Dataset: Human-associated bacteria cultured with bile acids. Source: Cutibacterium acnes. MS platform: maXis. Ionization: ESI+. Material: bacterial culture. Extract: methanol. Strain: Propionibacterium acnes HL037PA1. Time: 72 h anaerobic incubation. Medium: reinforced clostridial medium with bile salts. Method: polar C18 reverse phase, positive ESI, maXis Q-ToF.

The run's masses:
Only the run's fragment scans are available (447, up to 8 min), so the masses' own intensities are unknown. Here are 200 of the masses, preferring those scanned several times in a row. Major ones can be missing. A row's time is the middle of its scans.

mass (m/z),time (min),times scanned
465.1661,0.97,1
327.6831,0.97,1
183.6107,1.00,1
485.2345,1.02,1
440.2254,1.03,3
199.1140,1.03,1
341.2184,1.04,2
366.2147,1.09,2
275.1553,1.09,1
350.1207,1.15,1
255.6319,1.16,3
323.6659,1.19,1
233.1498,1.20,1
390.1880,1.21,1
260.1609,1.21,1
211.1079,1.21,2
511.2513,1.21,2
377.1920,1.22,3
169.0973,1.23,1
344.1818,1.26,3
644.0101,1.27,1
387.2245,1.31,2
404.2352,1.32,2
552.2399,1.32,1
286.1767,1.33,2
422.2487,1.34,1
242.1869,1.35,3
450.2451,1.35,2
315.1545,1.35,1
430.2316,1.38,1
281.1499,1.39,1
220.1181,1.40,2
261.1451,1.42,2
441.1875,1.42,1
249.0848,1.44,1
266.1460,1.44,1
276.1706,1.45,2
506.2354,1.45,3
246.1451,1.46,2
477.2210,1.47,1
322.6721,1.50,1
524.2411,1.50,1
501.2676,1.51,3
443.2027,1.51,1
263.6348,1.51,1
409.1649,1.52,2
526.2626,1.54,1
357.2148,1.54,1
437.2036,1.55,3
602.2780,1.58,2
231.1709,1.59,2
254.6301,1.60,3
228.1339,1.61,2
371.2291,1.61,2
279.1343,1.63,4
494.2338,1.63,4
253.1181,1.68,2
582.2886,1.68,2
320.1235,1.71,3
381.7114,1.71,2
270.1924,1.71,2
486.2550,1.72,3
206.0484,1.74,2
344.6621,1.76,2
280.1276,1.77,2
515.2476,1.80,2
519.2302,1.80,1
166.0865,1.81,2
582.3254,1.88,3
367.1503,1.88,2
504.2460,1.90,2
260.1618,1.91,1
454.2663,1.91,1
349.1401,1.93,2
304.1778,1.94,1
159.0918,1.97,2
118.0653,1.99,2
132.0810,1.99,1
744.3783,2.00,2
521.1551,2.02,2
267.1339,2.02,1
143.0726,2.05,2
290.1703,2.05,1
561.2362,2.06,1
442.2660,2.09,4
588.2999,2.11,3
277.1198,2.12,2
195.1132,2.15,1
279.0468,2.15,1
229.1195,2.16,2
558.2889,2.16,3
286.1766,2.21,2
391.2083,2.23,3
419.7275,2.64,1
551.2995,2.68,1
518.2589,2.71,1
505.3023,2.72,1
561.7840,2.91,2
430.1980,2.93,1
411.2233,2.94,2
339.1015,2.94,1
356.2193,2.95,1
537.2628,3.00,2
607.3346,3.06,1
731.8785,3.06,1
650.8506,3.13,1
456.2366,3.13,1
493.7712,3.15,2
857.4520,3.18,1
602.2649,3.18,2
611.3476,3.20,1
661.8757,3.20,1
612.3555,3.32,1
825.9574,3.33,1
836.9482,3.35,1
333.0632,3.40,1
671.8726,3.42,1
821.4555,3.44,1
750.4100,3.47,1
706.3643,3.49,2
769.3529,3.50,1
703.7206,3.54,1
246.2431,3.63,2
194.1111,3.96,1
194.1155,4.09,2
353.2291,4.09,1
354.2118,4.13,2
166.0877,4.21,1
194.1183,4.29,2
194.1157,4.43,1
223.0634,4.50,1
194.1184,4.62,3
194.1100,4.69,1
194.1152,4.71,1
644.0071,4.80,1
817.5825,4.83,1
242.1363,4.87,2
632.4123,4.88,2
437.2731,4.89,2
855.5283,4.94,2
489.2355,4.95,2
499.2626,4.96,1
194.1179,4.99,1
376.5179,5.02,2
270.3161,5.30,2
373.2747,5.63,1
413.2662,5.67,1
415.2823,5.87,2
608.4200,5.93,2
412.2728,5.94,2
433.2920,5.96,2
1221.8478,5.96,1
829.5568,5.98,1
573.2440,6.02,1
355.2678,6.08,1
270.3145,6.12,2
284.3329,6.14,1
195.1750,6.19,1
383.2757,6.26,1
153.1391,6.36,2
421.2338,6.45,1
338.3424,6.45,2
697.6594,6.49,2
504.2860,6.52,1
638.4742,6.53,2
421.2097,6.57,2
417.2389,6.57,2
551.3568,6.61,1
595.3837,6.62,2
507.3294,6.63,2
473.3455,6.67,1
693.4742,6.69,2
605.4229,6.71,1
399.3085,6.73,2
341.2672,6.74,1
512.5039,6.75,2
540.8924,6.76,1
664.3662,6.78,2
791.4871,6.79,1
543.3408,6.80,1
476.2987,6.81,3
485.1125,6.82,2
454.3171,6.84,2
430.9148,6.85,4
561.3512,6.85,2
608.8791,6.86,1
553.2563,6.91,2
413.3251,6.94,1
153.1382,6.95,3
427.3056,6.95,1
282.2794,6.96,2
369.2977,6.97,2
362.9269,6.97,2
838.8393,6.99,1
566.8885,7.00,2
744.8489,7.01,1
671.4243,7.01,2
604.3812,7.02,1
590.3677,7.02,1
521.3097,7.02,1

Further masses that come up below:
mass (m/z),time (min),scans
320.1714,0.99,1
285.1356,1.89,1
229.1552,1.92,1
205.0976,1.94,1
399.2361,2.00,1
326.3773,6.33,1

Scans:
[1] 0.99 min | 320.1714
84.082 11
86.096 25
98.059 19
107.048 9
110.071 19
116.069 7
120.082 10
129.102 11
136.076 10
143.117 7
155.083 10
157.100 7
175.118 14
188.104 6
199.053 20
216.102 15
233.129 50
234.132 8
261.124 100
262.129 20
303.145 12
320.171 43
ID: [M+H]+ of C15H21N5O3; a weak lead is N=C(N)NCCCC1NC(=O)C(Cc2ccc(O)cc2)NC1=O or something close to it. Confidence 0.62.
Peaks:
  320.171 precursor
  303.145 C15H19N4O3+ (loss of NH3)
  261.124 C14H17N2O3+ (loss of CH5N3)
  233.129 C13H17N2O2+ (loss of C2H5N3O)
  216.102 C13H14NO2+
  157.100 C12H13+
  143.117 C7H15N2O+
  136.076 C8H10NO+
  129.102 C6H13N2O+
  120.082 C8H10N+
  110.071 C5H8N3+
  107.048 C7H7O+
  98.059 C5H8NO+
  86.096 C5H12N+

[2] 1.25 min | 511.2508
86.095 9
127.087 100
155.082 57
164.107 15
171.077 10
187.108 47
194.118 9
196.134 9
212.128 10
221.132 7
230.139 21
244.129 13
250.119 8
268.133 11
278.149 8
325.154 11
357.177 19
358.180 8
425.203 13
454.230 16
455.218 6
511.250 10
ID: [M+H]+ of C22H34N6O8; a weak lead is CC(NC(=O)C1CCCN1C(=O)CNC(=O)C1CC(O)CN1C(=O)C1CCCN1C(=O)CN)C(=O)O or something close to it. Confidence 0.69. Class: Polypeptides.
Peaks:
  511.250 precursor
  454.230 C20H32N5O7+ (loss of C2H3NO)
  425.203 C19H29N4O7+ (loss of C3H6N2O)
  357.177 C15H25N4O6+
  325.154 C19H21N2O3+
  278.149 C14H20N3O3+
  268.133 C17H18NO2+
  250.119 C12H16N3O3+
  244.129 C10H18N3O4+
  230.139 C11H20NO4+
  221.132 C17H17+
  212.128 C11H18NO3+
  196.134 C11H18NO2+
  194.118 C11H16NO2+
  187.108 C8H15N2O3+
  171.077 C7H11N2O3+
  164.107 C10H14NO+
  155.082 C7H11N2O2+
  127.087 C6H11N2O+

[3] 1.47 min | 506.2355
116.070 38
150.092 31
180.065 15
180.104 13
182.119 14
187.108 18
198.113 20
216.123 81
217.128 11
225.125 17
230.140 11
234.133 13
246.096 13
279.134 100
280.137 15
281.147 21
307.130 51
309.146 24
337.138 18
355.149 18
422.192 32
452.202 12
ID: C21H36N3O11+; most likely C21H35N3O11 as [M+H]+. No structure assigned. Confidence 0.75.
Peaks:
  452.202 C21H30N3O8+ (loss of 3 H2O)
  422.192 C20H28N3O7+
  355.149 C16H23N2O7+
  309.146 C15H21N2O5+
  279.134 C14H19N2O4+
  246.096 C10H16NO6+
  234.133 C10H20NO5+
  230.140 C11H20NO4+
  225.125 C11H17N2O3+
  216.123 C10H18NO4+
  198.113 C10H16NO3+
  187.108 C8H15N2O3+
  180.065 C9H10NO3+
  150.092 C9H12NO+
  116.070 C5H10NO2+
Candidates for C21H35N3O11 [M+H]+, with the chance of each:
  0.13 CC(C)C(NCC(=O)C(O)C(O)C(O)CO)C(=O)NC(CCC(=O)O)C(=O)N1CCCC1C(=O)O (in silico)
  0.87 none of these

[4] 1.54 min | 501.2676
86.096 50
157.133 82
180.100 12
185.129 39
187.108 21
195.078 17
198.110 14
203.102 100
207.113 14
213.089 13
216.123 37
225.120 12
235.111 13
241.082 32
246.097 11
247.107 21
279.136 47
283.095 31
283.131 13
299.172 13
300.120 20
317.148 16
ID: C21H37N6O8+; most likely C21H36N6O8 as [M+H]+. No structure assigned. Confidence 0.83.
Peaks:
  317.148 C14H23NO7+•
  300.120 C12H18N3O6+
  299.172 C13H23N4O4+
  247.107 C13H15N2O3+
  246.097 C10H16NO6+
  241.082 C10H13N2O5+
  235.111 C17H15O+
  225.120 C6H17N4O5+
  216.123 C10H18NO4+
  213.089 C10H9N6+
  207.113 C11H15N2O2+
  203.102 C8H15N2O4+
  198.110 C8H14N4O2+•
  195.078 C12H9N3+•
  187.108 C8H15N2O3+
  185.129 C9H17N2O2+
  157.133 C8H17N2O+
  86.096 C5H12N+

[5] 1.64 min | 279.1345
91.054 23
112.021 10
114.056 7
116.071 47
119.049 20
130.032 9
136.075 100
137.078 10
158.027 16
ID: Level 3: C14H18N2O4 | [M+H]+ | tyrosyl-proline or isomer | NC(Cc1ccc(O)cc1)C(=O)N1CCCC1C(=O)O. Compound class: Organic acids and derivatives > Carboxylic acids and derivatives.
Peaks:
  136.075 C8H10NO+
  119.049 C8H7O+
  116.071 C5H10NO2+
  114.056 C5H8NO2+
  91.054 C7H7+

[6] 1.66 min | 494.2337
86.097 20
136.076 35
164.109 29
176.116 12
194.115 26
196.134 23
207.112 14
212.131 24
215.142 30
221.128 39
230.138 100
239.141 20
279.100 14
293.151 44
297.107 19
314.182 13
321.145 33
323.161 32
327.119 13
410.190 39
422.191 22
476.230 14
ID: C20H36N3O11+; most likely C20H35N3O11 as [M+H]+. No structure assigned. This scan alone may not settle the call. Confidence 0.71.
Peaks:
  422.191 C20H28N3O7+
  314.182 C12H28NO8+
  239.141 C15H17N3+•
  230.138 C11H20NO4+
  221.128 C12H17N2O2+
  215.142 C15H19O+
  212.131 C14H16N2+•
  207.112 C11H15N2O2+
  196.134 C11H18NO2+
  136.076 C8H10NO+
  86.097 C5H12N+

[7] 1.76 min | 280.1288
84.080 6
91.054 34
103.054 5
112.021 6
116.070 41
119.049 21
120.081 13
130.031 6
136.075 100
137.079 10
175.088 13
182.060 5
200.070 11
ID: [M+H]+ of C13H17N3O4; a weak lead is asparaginyl-phenylalanine, NC(=O)CC(N)C(=O)NC(Cc1ccccc1)C(=O)O or something close to it. Confidence 0.51. Class: Carboxylic acids and derivatives.
Peaks:
  200.070 C12H10NO2+
  182.060 C12H8NO+
  136.075 C8H10NO+
  120.081 C8H10N+
  119.049 C8H7O+
  116.070 C5H10NO2+
  103.054 C8H7+
  91.054 C7H7+
  84.080 C5H10N+

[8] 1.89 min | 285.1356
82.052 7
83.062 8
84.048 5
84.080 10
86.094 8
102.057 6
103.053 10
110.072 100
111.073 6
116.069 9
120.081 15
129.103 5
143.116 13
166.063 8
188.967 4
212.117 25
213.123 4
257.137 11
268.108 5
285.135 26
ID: [M+H]+ of C15H16N4O2; a weak lead is CYCLO(-HIS-PHE), O=C1NC(Cc2cnc[nH]2)C(=O)NC1Cc1ccccc1 or something close to it. Confidence 0.59. Class: Carboxylic acids and derivatives.
Peaks:
  285.135 precursor
  268.108 C15H14N3O2+ (loss of NH3)
  212.117 C13H14N3+ (loss of C2H3NO2)
  120.081 C8H10N+
  110.072 C5H8N3+
  103.053 C8H7+
  84.080 C5H10N+

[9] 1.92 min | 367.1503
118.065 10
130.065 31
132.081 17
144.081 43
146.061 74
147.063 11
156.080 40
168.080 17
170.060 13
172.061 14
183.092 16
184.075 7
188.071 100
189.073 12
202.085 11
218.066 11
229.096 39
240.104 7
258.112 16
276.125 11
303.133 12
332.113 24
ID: C17H22N2O7, seen as [M+H]+. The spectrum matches 1-beta-D-Glucopyranosyl-L-tryptophan, n1(C2OC(CO)C(O)C(O)C2O)cc(CC(N)C(=O)O)c2ccccc21 (MSI level 2). Compound class: Nucleoside and nucleotide analogues.
Peaks:
  332.113 C17H18NO6+ (loss of H2O + NH3)
  303.133 C16H19N2O4+ (loss of CH2O2 + H2O)
  258.112 C15H16NO3+
  229.096 C13H13N2O2+
  218.066 C8H12NO6+
  202.085 C12H12NO2+
  188.071 C11H10NO2+
  184.075 C12H10NO+
  183.092 C12H11N2+
  172.061 C7H10NO4+
  170.060 C11H8NO+
  168.080 C12H10N+
  156.080 C11H10N+
  146.061 C9H8NO+
  144.081 C10H10N+
  132.081 C9H10N+
  130.065 C9H8N+ indolylmethyl (quinolinium)
  118.065 C8H8N+

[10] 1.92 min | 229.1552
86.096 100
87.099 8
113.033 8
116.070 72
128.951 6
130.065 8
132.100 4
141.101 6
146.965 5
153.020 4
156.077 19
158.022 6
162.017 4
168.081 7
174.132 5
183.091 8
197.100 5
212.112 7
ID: [M+H]+ of C11H20N2O3; a weak lead is H-Ile-Pro-OH, CCC(C)C(N)C(=O)N1CCCC1C(=O)O or something close to it. Confidence 0.55. Class: Carboxylic acids and derivatives.
Peaks:
  130.065 C9H8N+
  116.070 C5H10NO2+
  86.096 C5H12N+
Candidates for C11H20N2O3 [M+H]+, with the chance of each:
  0.15 H-Ile-Pro-OH, CCC(C)C(N)C(=O)N1CCCC1C(=O)O
  0.14 Leucylproline, CC(C)CC(N)C(=O)N1CCCC1C(=O)O
  0.71 none of these

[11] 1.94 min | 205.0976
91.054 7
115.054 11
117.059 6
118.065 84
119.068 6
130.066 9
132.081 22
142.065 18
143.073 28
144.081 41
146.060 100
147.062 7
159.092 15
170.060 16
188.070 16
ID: [M+H]+ of Tryptophan (C11H12N2O2); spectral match. NC(Cc1c[nH]c2ccccc12)C(=O)O. Belongs to Organoheterocyclic compounds / Indoles and derivatives.
Peaks:
  188.070 C11H10NO2+ (loss of NH3)
  170.060 C11H8NO+ (loss of H2O + NH3)
  159.092 C10H11N2+ tryptophan immonium
  146.060 C9H8NO+ (loss of C2H5NO)
  144.081 C10H10N+ (loss of CH3NO2)
  143.073 C10H9N+•
  142.065 C10H8N+ (loss of CH5NO2)
  132.081 C9H10N+ (piece *Cc1c[nH]c2ccccc12)
  130.066 C9H8N+ indolylmethyl (quinolinium)
  118.065 C8H8N+ (piece *c1c[nH]c2ccccc12)
  115.054 C9H7+ (loss of C2H6N2O2)
  91.054 C7H7+

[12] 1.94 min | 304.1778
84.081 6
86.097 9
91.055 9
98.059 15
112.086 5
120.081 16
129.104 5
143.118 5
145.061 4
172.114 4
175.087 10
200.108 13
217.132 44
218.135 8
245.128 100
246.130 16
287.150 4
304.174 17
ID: [M+H]+ of C15H21N5O2; probably N=C(N)NCCCC1NC(=O)C(Cc2ccccc2)NC1=O or a near isomer. Confidence 0.74. Class: Carboxylic acids and derivatives.
Peaks:
  304.174 precursor
  287.150 C15H19N4O2+ (loss of NH3)
  245.128 C14H17N2O2+ (loss of CH5N3)
  200.108 C13H14NO+
  175.087 C10H11N2O+
  143.118 C7H15N2O+
  120.081 C8H10N+
  112.086 C5H10N3+
  91.055 C7H7+
  86.097 C5H12N+
  84.081 C5H10N+

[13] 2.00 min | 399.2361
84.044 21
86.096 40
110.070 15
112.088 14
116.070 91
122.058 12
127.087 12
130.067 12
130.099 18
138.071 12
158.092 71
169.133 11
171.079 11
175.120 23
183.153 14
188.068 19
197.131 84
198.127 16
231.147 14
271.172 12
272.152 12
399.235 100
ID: [M+H]+ of C17H30N6O5; a weak lead is Pyroglutamylisoleucylarginine, CCC(C)C(NC(=O)C1CCC(=O)N1)C(=O)NC(CCCN=C(N)N)C(=O)O or something close to it. Confidence 0.58.
Peaks:
  399.235 precursor
  271.172 C7H23N6O5+
  198.127 C14H16N+
  171.079 C10H9N3+•
  169.133 C9H17N2O+
  158.092 C6H12N3O2+
  127.087 C6H11N2O+
  116.070 C5H10NO2+
  112.088 C5H10N3+
  86.096 C5H12N+
  84.044 C4H6NO+
Candidates for C17H30N6O5 [M+H]+, with the chance of each:
  0.15 Pyroglutamylisoleucylarginine, CCC(C)C(NC(=O)C1CCC(=O)N1)C(=O)NC(CCCN=C(N)N)C(=O)O
  0.07 CC(C)CC(NC(=O)C1CCC(=O)N1)C(=O)NC(CCCN=C(N)N)C(=O)O
  0.78 none of these

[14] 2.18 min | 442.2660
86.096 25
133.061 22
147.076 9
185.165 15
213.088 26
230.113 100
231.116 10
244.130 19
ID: C20H36N5O6+; most likely C20H35N5O6 as [M+H]+. No structure assigned. Confidence 0.94.
Peaks:
  230.113 C9H16N3O4+
  213.088 C9H13N2O4+
  185.165 C10H21N2O+
  147.076 C5H11N2O3+
  133.061 C4H9N2O3+
  86.096 C5H12N+
Candidates for C20H35N5O6 [M+H]+, with the chance of each:
  0.08 CCC(C)C(N)C(=O)NC(C(=O)N1CCCC1C(=O)NC(CC(N)=O)C(=O)O)C(C)C (in silico)
  0.04 CC(C)CC(N)C(=O)NC(C(=O)N1CCCC1C(=O)NC(CC(N)=O)C(=O)O)C(C)C (in silico)
  0.88 none of these

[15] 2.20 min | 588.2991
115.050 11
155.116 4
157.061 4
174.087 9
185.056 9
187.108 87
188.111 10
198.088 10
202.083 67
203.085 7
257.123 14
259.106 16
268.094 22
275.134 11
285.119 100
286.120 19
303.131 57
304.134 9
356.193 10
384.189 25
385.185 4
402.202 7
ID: C24H42N7O10+; most likely C24H41N7O10 as [M+H]+. No structure assigned. Confidence 0.96. Class: Carboxylic acids and derivatives.
Peaks:
  402.202 C21H28N3O5+
  303.131 C11H19N4O6+
  187.108 C8H15N2O3+
  174.087 C6H12N3O3+
  157.061 C6H9N2O3+
  115.050 C4H7N2O2+

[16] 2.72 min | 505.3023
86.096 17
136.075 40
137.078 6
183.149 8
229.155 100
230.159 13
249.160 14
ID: [M+H]+ of C26H40N4O6; a weak lead is CCC(C)C(NC(=O)C1CCCN1C(=O)C(NC(=O)C(N)Cc1ccc(O)cc1)C(C)CC)C(=O)O or something close to it. Confidence 0.53.
Peaks:
  249.160 C14H21N2O2+
  229.155 C11H21N2O3+
  183.149 C10H19N2O+
  136.075 C8H10NO+
  86.096 C5H12N+
Candidates for C26H40N4O6 [M+H]+, with the chance of each:
  0.38 CCC(C)C(NC(=O)C1CCCN1C(=O)C(NC(=O)C(N)Cc1ccc(O)cc1)C(C)CC)C(=O)O
  0.03 CCC(C)C(NC(=O)C1CCCN1C(=O)C(CC(C)C)NC(=O)C(N)Cc1ccc(O)cc1)C(=O)O (in silico)
  0.03 CCC(C)C(NC(=O)C(N)Cc1ccc(O)cc1)C(=O)N1CCCC1C(=O)NC(CC(C)C)C(=O)O (in silico)
  0.56 none of these

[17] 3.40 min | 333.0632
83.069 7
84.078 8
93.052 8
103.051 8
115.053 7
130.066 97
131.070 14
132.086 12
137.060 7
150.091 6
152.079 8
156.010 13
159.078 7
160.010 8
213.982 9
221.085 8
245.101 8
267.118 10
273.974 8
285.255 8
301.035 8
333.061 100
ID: [M+Na]+ of C12H14N4O4S; probably Sulfadimethoxine, COc1cc(NS(=O)(=O)c2ccc(N)cc2)nc(OC)n1 or a near isomer. Confidence 0.87. Class: Benzene and substituted derivatives. Another ion of the same compound would help confirm this.
Peaks:
  333.061 precursor
  301.035 C11H10N4NaO3S+ (loss of CH4O)
  245.101 C10H14N4NaO2+ (loss of C2O2S)
  221.085 C10H13N4S+
  159.078 C9H12NaO+
  156.010 C4H4N4OS+•
  150.091 C9H12NO+
  137.060 C8H9O2+
  130.066 C9H8N+

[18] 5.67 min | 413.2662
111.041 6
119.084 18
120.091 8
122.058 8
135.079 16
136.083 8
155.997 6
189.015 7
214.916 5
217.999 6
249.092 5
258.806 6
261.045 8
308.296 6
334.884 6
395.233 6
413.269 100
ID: [M+Na]+ of C24H38O4; a weak lead is 7alpha-hydroxy-3-oxo-5beta-cholan-24-oate, CC(CCC(=O)O)C1CCC2C3C(O)CC4CC(=O)CCC4(C)C3CCC12C or something close to it. This scan alone may not settle the call. Confidence 0.51.
Peaks:
  413.269 precursor
  189.015 C8H6NaO4+
  135.079 C7H12NaO+
  111.041 C4H8NaO2+
Candidates for C24H38O4 [M+Na]+, with the chance of each:
  0.19 7alpha-hydroxy-3-oxo-5beta-cholan-24-oate, CC(CCC(=O)O)C1CCC2C3C(O)CC4CC(=O)CCC4(C)C3CCC12C
  0.12 CC(CCC(=O)O)C1CCC2C3CC(=O)C4CC(O)CCC4(C)C3CCC12C
  0.10 Apocholic acid, CC(CCC(=O)O)C1CCC2=C3CCC4CC(O)CCC4(C)C3CC(O)C21C
  0.05 3beta-Hydroxy-11-oxo-5beta-cholan-24-oic Acid, CC(CCC(=O)O)C1CCC2C3CCC4CC(O)CCC4(C)C3C(=O)CC12C
  0.54 none of these

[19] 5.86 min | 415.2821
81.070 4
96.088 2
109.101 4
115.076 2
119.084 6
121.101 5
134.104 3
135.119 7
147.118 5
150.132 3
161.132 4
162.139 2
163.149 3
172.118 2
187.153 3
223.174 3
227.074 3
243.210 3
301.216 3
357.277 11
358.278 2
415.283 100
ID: [M+Na]+ of C24H40O4; probably ChenoDeoxyCholic acid, CC(CCC(=O)O)C1CCC2C3C(O)CC4CC(O)CCC4(C)C3CCC12C or a near isomer.

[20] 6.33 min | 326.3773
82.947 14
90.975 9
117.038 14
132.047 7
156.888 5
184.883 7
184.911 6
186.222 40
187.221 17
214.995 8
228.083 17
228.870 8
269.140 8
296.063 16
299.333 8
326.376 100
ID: [M]+ of C22H48N; a weak lead is Didecyl-dimethylammonium, CCCCCCCCCC[N+](C)(C)CCCCCCCCCC or something close to it.

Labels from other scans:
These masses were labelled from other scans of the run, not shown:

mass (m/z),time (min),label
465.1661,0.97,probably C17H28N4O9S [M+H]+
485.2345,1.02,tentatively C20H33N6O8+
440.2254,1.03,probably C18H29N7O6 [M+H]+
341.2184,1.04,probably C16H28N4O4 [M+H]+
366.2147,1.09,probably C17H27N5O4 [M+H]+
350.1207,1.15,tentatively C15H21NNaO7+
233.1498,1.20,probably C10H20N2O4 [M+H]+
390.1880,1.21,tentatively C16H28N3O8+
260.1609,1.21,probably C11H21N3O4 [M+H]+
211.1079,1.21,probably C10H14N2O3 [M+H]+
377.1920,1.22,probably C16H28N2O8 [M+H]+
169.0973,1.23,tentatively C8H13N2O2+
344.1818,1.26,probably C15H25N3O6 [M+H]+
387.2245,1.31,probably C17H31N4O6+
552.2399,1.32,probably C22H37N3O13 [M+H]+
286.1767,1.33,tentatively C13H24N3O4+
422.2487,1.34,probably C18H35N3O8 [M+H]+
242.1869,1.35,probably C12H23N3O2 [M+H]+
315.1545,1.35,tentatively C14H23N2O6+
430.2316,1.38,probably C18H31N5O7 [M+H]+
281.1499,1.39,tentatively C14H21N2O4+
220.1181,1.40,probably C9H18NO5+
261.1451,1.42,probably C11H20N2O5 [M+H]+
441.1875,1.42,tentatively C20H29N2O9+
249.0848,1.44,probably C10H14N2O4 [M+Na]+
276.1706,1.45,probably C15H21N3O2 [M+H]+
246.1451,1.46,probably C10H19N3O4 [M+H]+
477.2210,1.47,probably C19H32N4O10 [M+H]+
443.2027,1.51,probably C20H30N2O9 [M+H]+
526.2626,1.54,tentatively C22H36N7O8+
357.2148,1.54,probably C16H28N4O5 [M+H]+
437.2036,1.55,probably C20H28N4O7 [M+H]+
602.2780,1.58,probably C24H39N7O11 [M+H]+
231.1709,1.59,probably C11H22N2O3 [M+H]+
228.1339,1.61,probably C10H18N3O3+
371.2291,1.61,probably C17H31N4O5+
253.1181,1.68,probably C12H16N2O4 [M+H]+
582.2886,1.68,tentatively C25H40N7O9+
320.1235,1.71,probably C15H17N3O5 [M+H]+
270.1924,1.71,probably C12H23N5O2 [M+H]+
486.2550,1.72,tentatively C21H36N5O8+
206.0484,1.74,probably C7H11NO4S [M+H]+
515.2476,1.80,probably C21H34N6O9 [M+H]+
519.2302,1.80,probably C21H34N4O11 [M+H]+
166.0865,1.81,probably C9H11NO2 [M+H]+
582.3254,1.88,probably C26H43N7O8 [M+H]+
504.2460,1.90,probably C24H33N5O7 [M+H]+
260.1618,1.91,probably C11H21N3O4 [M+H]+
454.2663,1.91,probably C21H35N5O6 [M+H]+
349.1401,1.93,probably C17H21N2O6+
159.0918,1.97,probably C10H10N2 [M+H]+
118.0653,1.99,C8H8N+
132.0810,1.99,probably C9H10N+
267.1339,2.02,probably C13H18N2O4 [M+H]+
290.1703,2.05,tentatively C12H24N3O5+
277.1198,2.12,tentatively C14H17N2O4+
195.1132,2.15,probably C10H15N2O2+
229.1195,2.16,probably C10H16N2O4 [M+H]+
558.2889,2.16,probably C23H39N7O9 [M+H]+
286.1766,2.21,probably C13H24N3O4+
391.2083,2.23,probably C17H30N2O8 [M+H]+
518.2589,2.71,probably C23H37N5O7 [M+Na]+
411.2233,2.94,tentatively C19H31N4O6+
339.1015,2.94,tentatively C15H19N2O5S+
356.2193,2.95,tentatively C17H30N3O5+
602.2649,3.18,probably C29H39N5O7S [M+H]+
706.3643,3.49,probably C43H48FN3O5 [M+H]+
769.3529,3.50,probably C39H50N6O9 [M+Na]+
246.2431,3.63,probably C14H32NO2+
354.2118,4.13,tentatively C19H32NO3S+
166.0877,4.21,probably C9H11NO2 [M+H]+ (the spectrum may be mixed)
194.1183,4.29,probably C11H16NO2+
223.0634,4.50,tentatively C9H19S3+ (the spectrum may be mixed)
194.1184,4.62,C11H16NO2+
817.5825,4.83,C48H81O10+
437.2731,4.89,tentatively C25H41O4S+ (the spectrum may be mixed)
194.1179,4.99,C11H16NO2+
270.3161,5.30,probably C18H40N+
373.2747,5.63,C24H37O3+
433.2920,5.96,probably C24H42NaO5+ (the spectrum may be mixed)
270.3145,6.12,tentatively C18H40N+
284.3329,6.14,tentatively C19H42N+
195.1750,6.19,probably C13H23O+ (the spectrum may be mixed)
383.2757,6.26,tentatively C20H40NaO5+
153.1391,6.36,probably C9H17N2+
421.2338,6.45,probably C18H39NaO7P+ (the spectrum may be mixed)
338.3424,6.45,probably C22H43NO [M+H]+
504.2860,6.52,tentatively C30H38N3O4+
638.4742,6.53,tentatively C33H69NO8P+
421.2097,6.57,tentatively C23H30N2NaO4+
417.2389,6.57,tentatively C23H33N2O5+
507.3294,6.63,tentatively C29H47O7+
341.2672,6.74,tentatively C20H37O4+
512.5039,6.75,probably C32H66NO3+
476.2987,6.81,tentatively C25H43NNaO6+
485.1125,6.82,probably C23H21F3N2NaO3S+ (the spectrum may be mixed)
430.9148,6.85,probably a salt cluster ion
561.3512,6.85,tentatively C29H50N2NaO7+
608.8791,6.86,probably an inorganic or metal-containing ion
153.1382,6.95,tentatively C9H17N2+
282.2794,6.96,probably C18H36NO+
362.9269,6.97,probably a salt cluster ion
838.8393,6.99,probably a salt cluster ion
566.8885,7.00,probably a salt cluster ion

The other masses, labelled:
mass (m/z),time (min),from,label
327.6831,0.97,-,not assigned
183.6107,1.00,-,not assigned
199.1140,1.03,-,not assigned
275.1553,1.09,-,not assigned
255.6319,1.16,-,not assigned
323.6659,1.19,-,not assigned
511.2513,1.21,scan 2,"tentatively CC(NC(=O)C1CCCN1C(=O)CNC(=O)C1CC(O)CN1C(=O)C1CCCN1C(=O)CN)C(=O)O or an isomer, C22H34N6O8 [M+H]+"
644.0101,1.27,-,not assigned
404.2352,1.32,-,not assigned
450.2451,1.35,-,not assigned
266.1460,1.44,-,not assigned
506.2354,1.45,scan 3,probably C21H35N3O11 [M+H]+
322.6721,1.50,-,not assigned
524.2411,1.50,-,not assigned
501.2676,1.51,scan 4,probably C21H36N6O8 [M+H]+
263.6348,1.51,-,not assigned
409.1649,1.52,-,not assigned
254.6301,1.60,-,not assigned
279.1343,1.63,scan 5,"tentatively tyrosyl-proline or an isomer, C14H18N2O4 [M+H]+"
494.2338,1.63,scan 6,probably C20H35N3O11 [M+H]+
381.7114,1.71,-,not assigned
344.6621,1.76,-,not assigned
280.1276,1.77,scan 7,"tentatively asparaginyl-phenylalanine or an isomer, C13H17N3O4 [M+H]+"
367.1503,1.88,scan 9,"putatively 1-beta-D-Glucopyranosyl-L-tryptophan, C17H22N2O7 [M+H]+"
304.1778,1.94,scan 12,"likely N=C(N)NCCCC1NC(=O)C(Cc2ccccc2)NC1=O or an isomer, C15H21N5O2 [M+H]+"
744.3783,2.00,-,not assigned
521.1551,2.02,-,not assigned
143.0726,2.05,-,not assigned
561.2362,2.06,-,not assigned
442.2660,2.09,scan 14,probably C20H35N5O6 [M+H]+
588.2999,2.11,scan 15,probably C24H41N7O10 [M+H]+
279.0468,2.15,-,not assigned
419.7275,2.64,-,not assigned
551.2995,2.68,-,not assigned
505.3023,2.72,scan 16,"tentatively CCC(C)C(NC(=O)C1CCCN1C(=O)C(NC(=O)C(N)Cc1ccc(O)cc1)C(C)CC)C(=O)O or an isomer, C26H40N4O6 [M+H]+"
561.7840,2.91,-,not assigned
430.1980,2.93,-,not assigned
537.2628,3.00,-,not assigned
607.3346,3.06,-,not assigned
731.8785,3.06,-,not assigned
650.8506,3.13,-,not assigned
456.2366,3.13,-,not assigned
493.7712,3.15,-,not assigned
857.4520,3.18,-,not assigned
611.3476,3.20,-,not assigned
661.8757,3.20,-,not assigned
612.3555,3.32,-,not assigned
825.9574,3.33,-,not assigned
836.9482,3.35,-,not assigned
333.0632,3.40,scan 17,"likely Sulfadimethoxine or an isomer, C12H14N4O4S [M+Na]+, often an added standard"
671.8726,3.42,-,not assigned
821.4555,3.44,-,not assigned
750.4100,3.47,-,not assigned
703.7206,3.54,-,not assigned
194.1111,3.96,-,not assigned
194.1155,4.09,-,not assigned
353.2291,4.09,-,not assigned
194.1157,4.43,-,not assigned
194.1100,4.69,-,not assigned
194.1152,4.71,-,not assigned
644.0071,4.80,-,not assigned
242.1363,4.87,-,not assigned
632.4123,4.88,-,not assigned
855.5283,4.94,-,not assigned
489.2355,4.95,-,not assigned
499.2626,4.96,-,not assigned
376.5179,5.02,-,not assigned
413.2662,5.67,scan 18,"tentatively 7alpha-hydroxy-3-oxo-5beta-cholan-24-oate or an isomer, C24H38O4 [M+Na]+"
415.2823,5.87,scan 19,"likely ChenoDeoxyCholic acid or an isomer, C24H40O4 [M+Na]+"
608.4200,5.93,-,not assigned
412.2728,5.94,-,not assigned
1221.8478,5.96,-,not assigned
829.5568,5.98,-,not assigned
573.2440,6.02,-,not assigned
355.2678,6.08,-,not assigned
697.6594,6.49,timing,probably [2M+Na]+ of the molecule that gives 338.3424 (C22H43NO)
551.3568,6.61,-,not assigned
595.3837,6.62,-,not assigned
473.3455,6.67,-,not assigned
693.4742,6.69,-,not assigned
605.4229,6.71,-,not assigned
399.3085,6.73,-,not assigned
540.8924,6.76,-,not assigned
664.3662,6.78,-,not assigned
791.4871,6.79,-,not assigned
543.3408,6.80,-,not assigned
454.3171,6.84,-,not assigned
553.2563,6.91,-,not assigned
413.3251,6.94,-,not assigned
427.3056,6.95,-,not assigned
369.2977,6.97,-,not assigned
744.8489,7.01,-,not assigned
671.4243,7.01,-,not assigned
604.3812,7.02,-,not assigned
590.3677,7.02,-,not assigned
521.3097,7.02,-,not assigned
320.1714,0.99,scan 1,"tentatively N=C(N)NCCCC1NC(=O)C(Cc2ccc(O)cc2)NC1=O or an isomer, C15H21N5O3 [M+H]+"
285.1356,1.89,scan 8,"tentatively CYCLO(-HIS-PHE) or an isomer, C15H16N4O2 [M+H]+"
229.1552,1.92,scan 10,"tentatively H-Ile-Pro-OH or an isomer, C11H20N2O3 [M+H]+"
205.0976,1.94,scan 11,"putatively Tryptophan, C11H12N2O2 [M+H]+"
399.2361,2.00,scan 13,"tentatively Pyroglutamylisoleucylarginine or an isomer, C17H30N6O5 [M+H]+"
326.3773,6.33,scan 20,"tentatively Didecyl-dimethylammonium or an isomer, C22H48N [M]+, usually a lab contaminant"

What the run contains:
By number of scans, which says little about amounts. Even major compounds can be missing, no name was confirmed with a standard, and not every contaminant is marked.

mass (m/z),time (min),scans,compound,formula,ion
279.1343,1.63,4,tentatively tyrosyl-proline or an isomer,C14H18N2O4,[M+H]+
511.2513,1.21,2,tentatively CC(NC(=O)C1CCCN1C(=O)CNC(=O)C1CC(O)CN1C(=O)C1CCCN1C(=O)CN)C(=O)O or an isomer,C22H34N6O8,[M+H]+
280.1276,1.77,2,tentatively asparaginyl-phenylalanine or an isomer,C13H17N3O4,[M+H]+
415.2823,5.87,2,likely ChenoDeoxyCholic acid or an isomer,C24H40O4,[M+Na]+
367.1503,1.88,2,putatively 1-beta-D-Glucopyranosyl-L-tryptophan,C17H22N2O7,[M+H]+
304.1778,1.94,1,likely N=C(N)NCCCC1NC(=O)C(Cc2ccccc2)NC1=O or an isomer,C15H21N5O2,[M+H]+
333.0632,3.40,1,"likely Sulfadimethoxine or an isomer, often an added standard",C12H14N4O4S,[M+Na]+
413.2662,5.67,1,tentatively 7alpha-hydroxy-3-oxo-5beta-cholan-24-oate or an isomer,C24H38O4,[M+Na]+
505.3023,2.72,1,tentatively CCC(C)C(NC(=O)C1CCCN1C(=O)C(NC(=O)C(N)Cc1ccc(O)cc1)C(C)CC)C(=O)O or an isomer,C26H40N4O6,[M+H]+
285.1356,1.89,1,tentatively CYCLO(-HIS-PHE) or an isomer,C15H16N4O2,[M+H]+
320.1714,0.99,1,tentatively N=C(N)NCCCC1NC(=O)C(Cc2ccc(O)cc2)NC1=O or an isomer,C15H21N5O3,[M+H]+
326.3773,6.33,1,"tentatively Didecyl-dimethylammonium or an isomer, usually a lab contaminant",C22H48N,[M]+
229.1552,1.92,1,tentatively H-Ile-Pro-OH or an isomer,C11H20N2O3,[M+H]+
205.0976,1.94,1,putatively Tryptophan,C11H12N2O2,[M+H]+
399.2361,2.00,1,tentatively Pyroglutamylisoleucylarginine or an isomer,C17H30N6O5,[M+H]+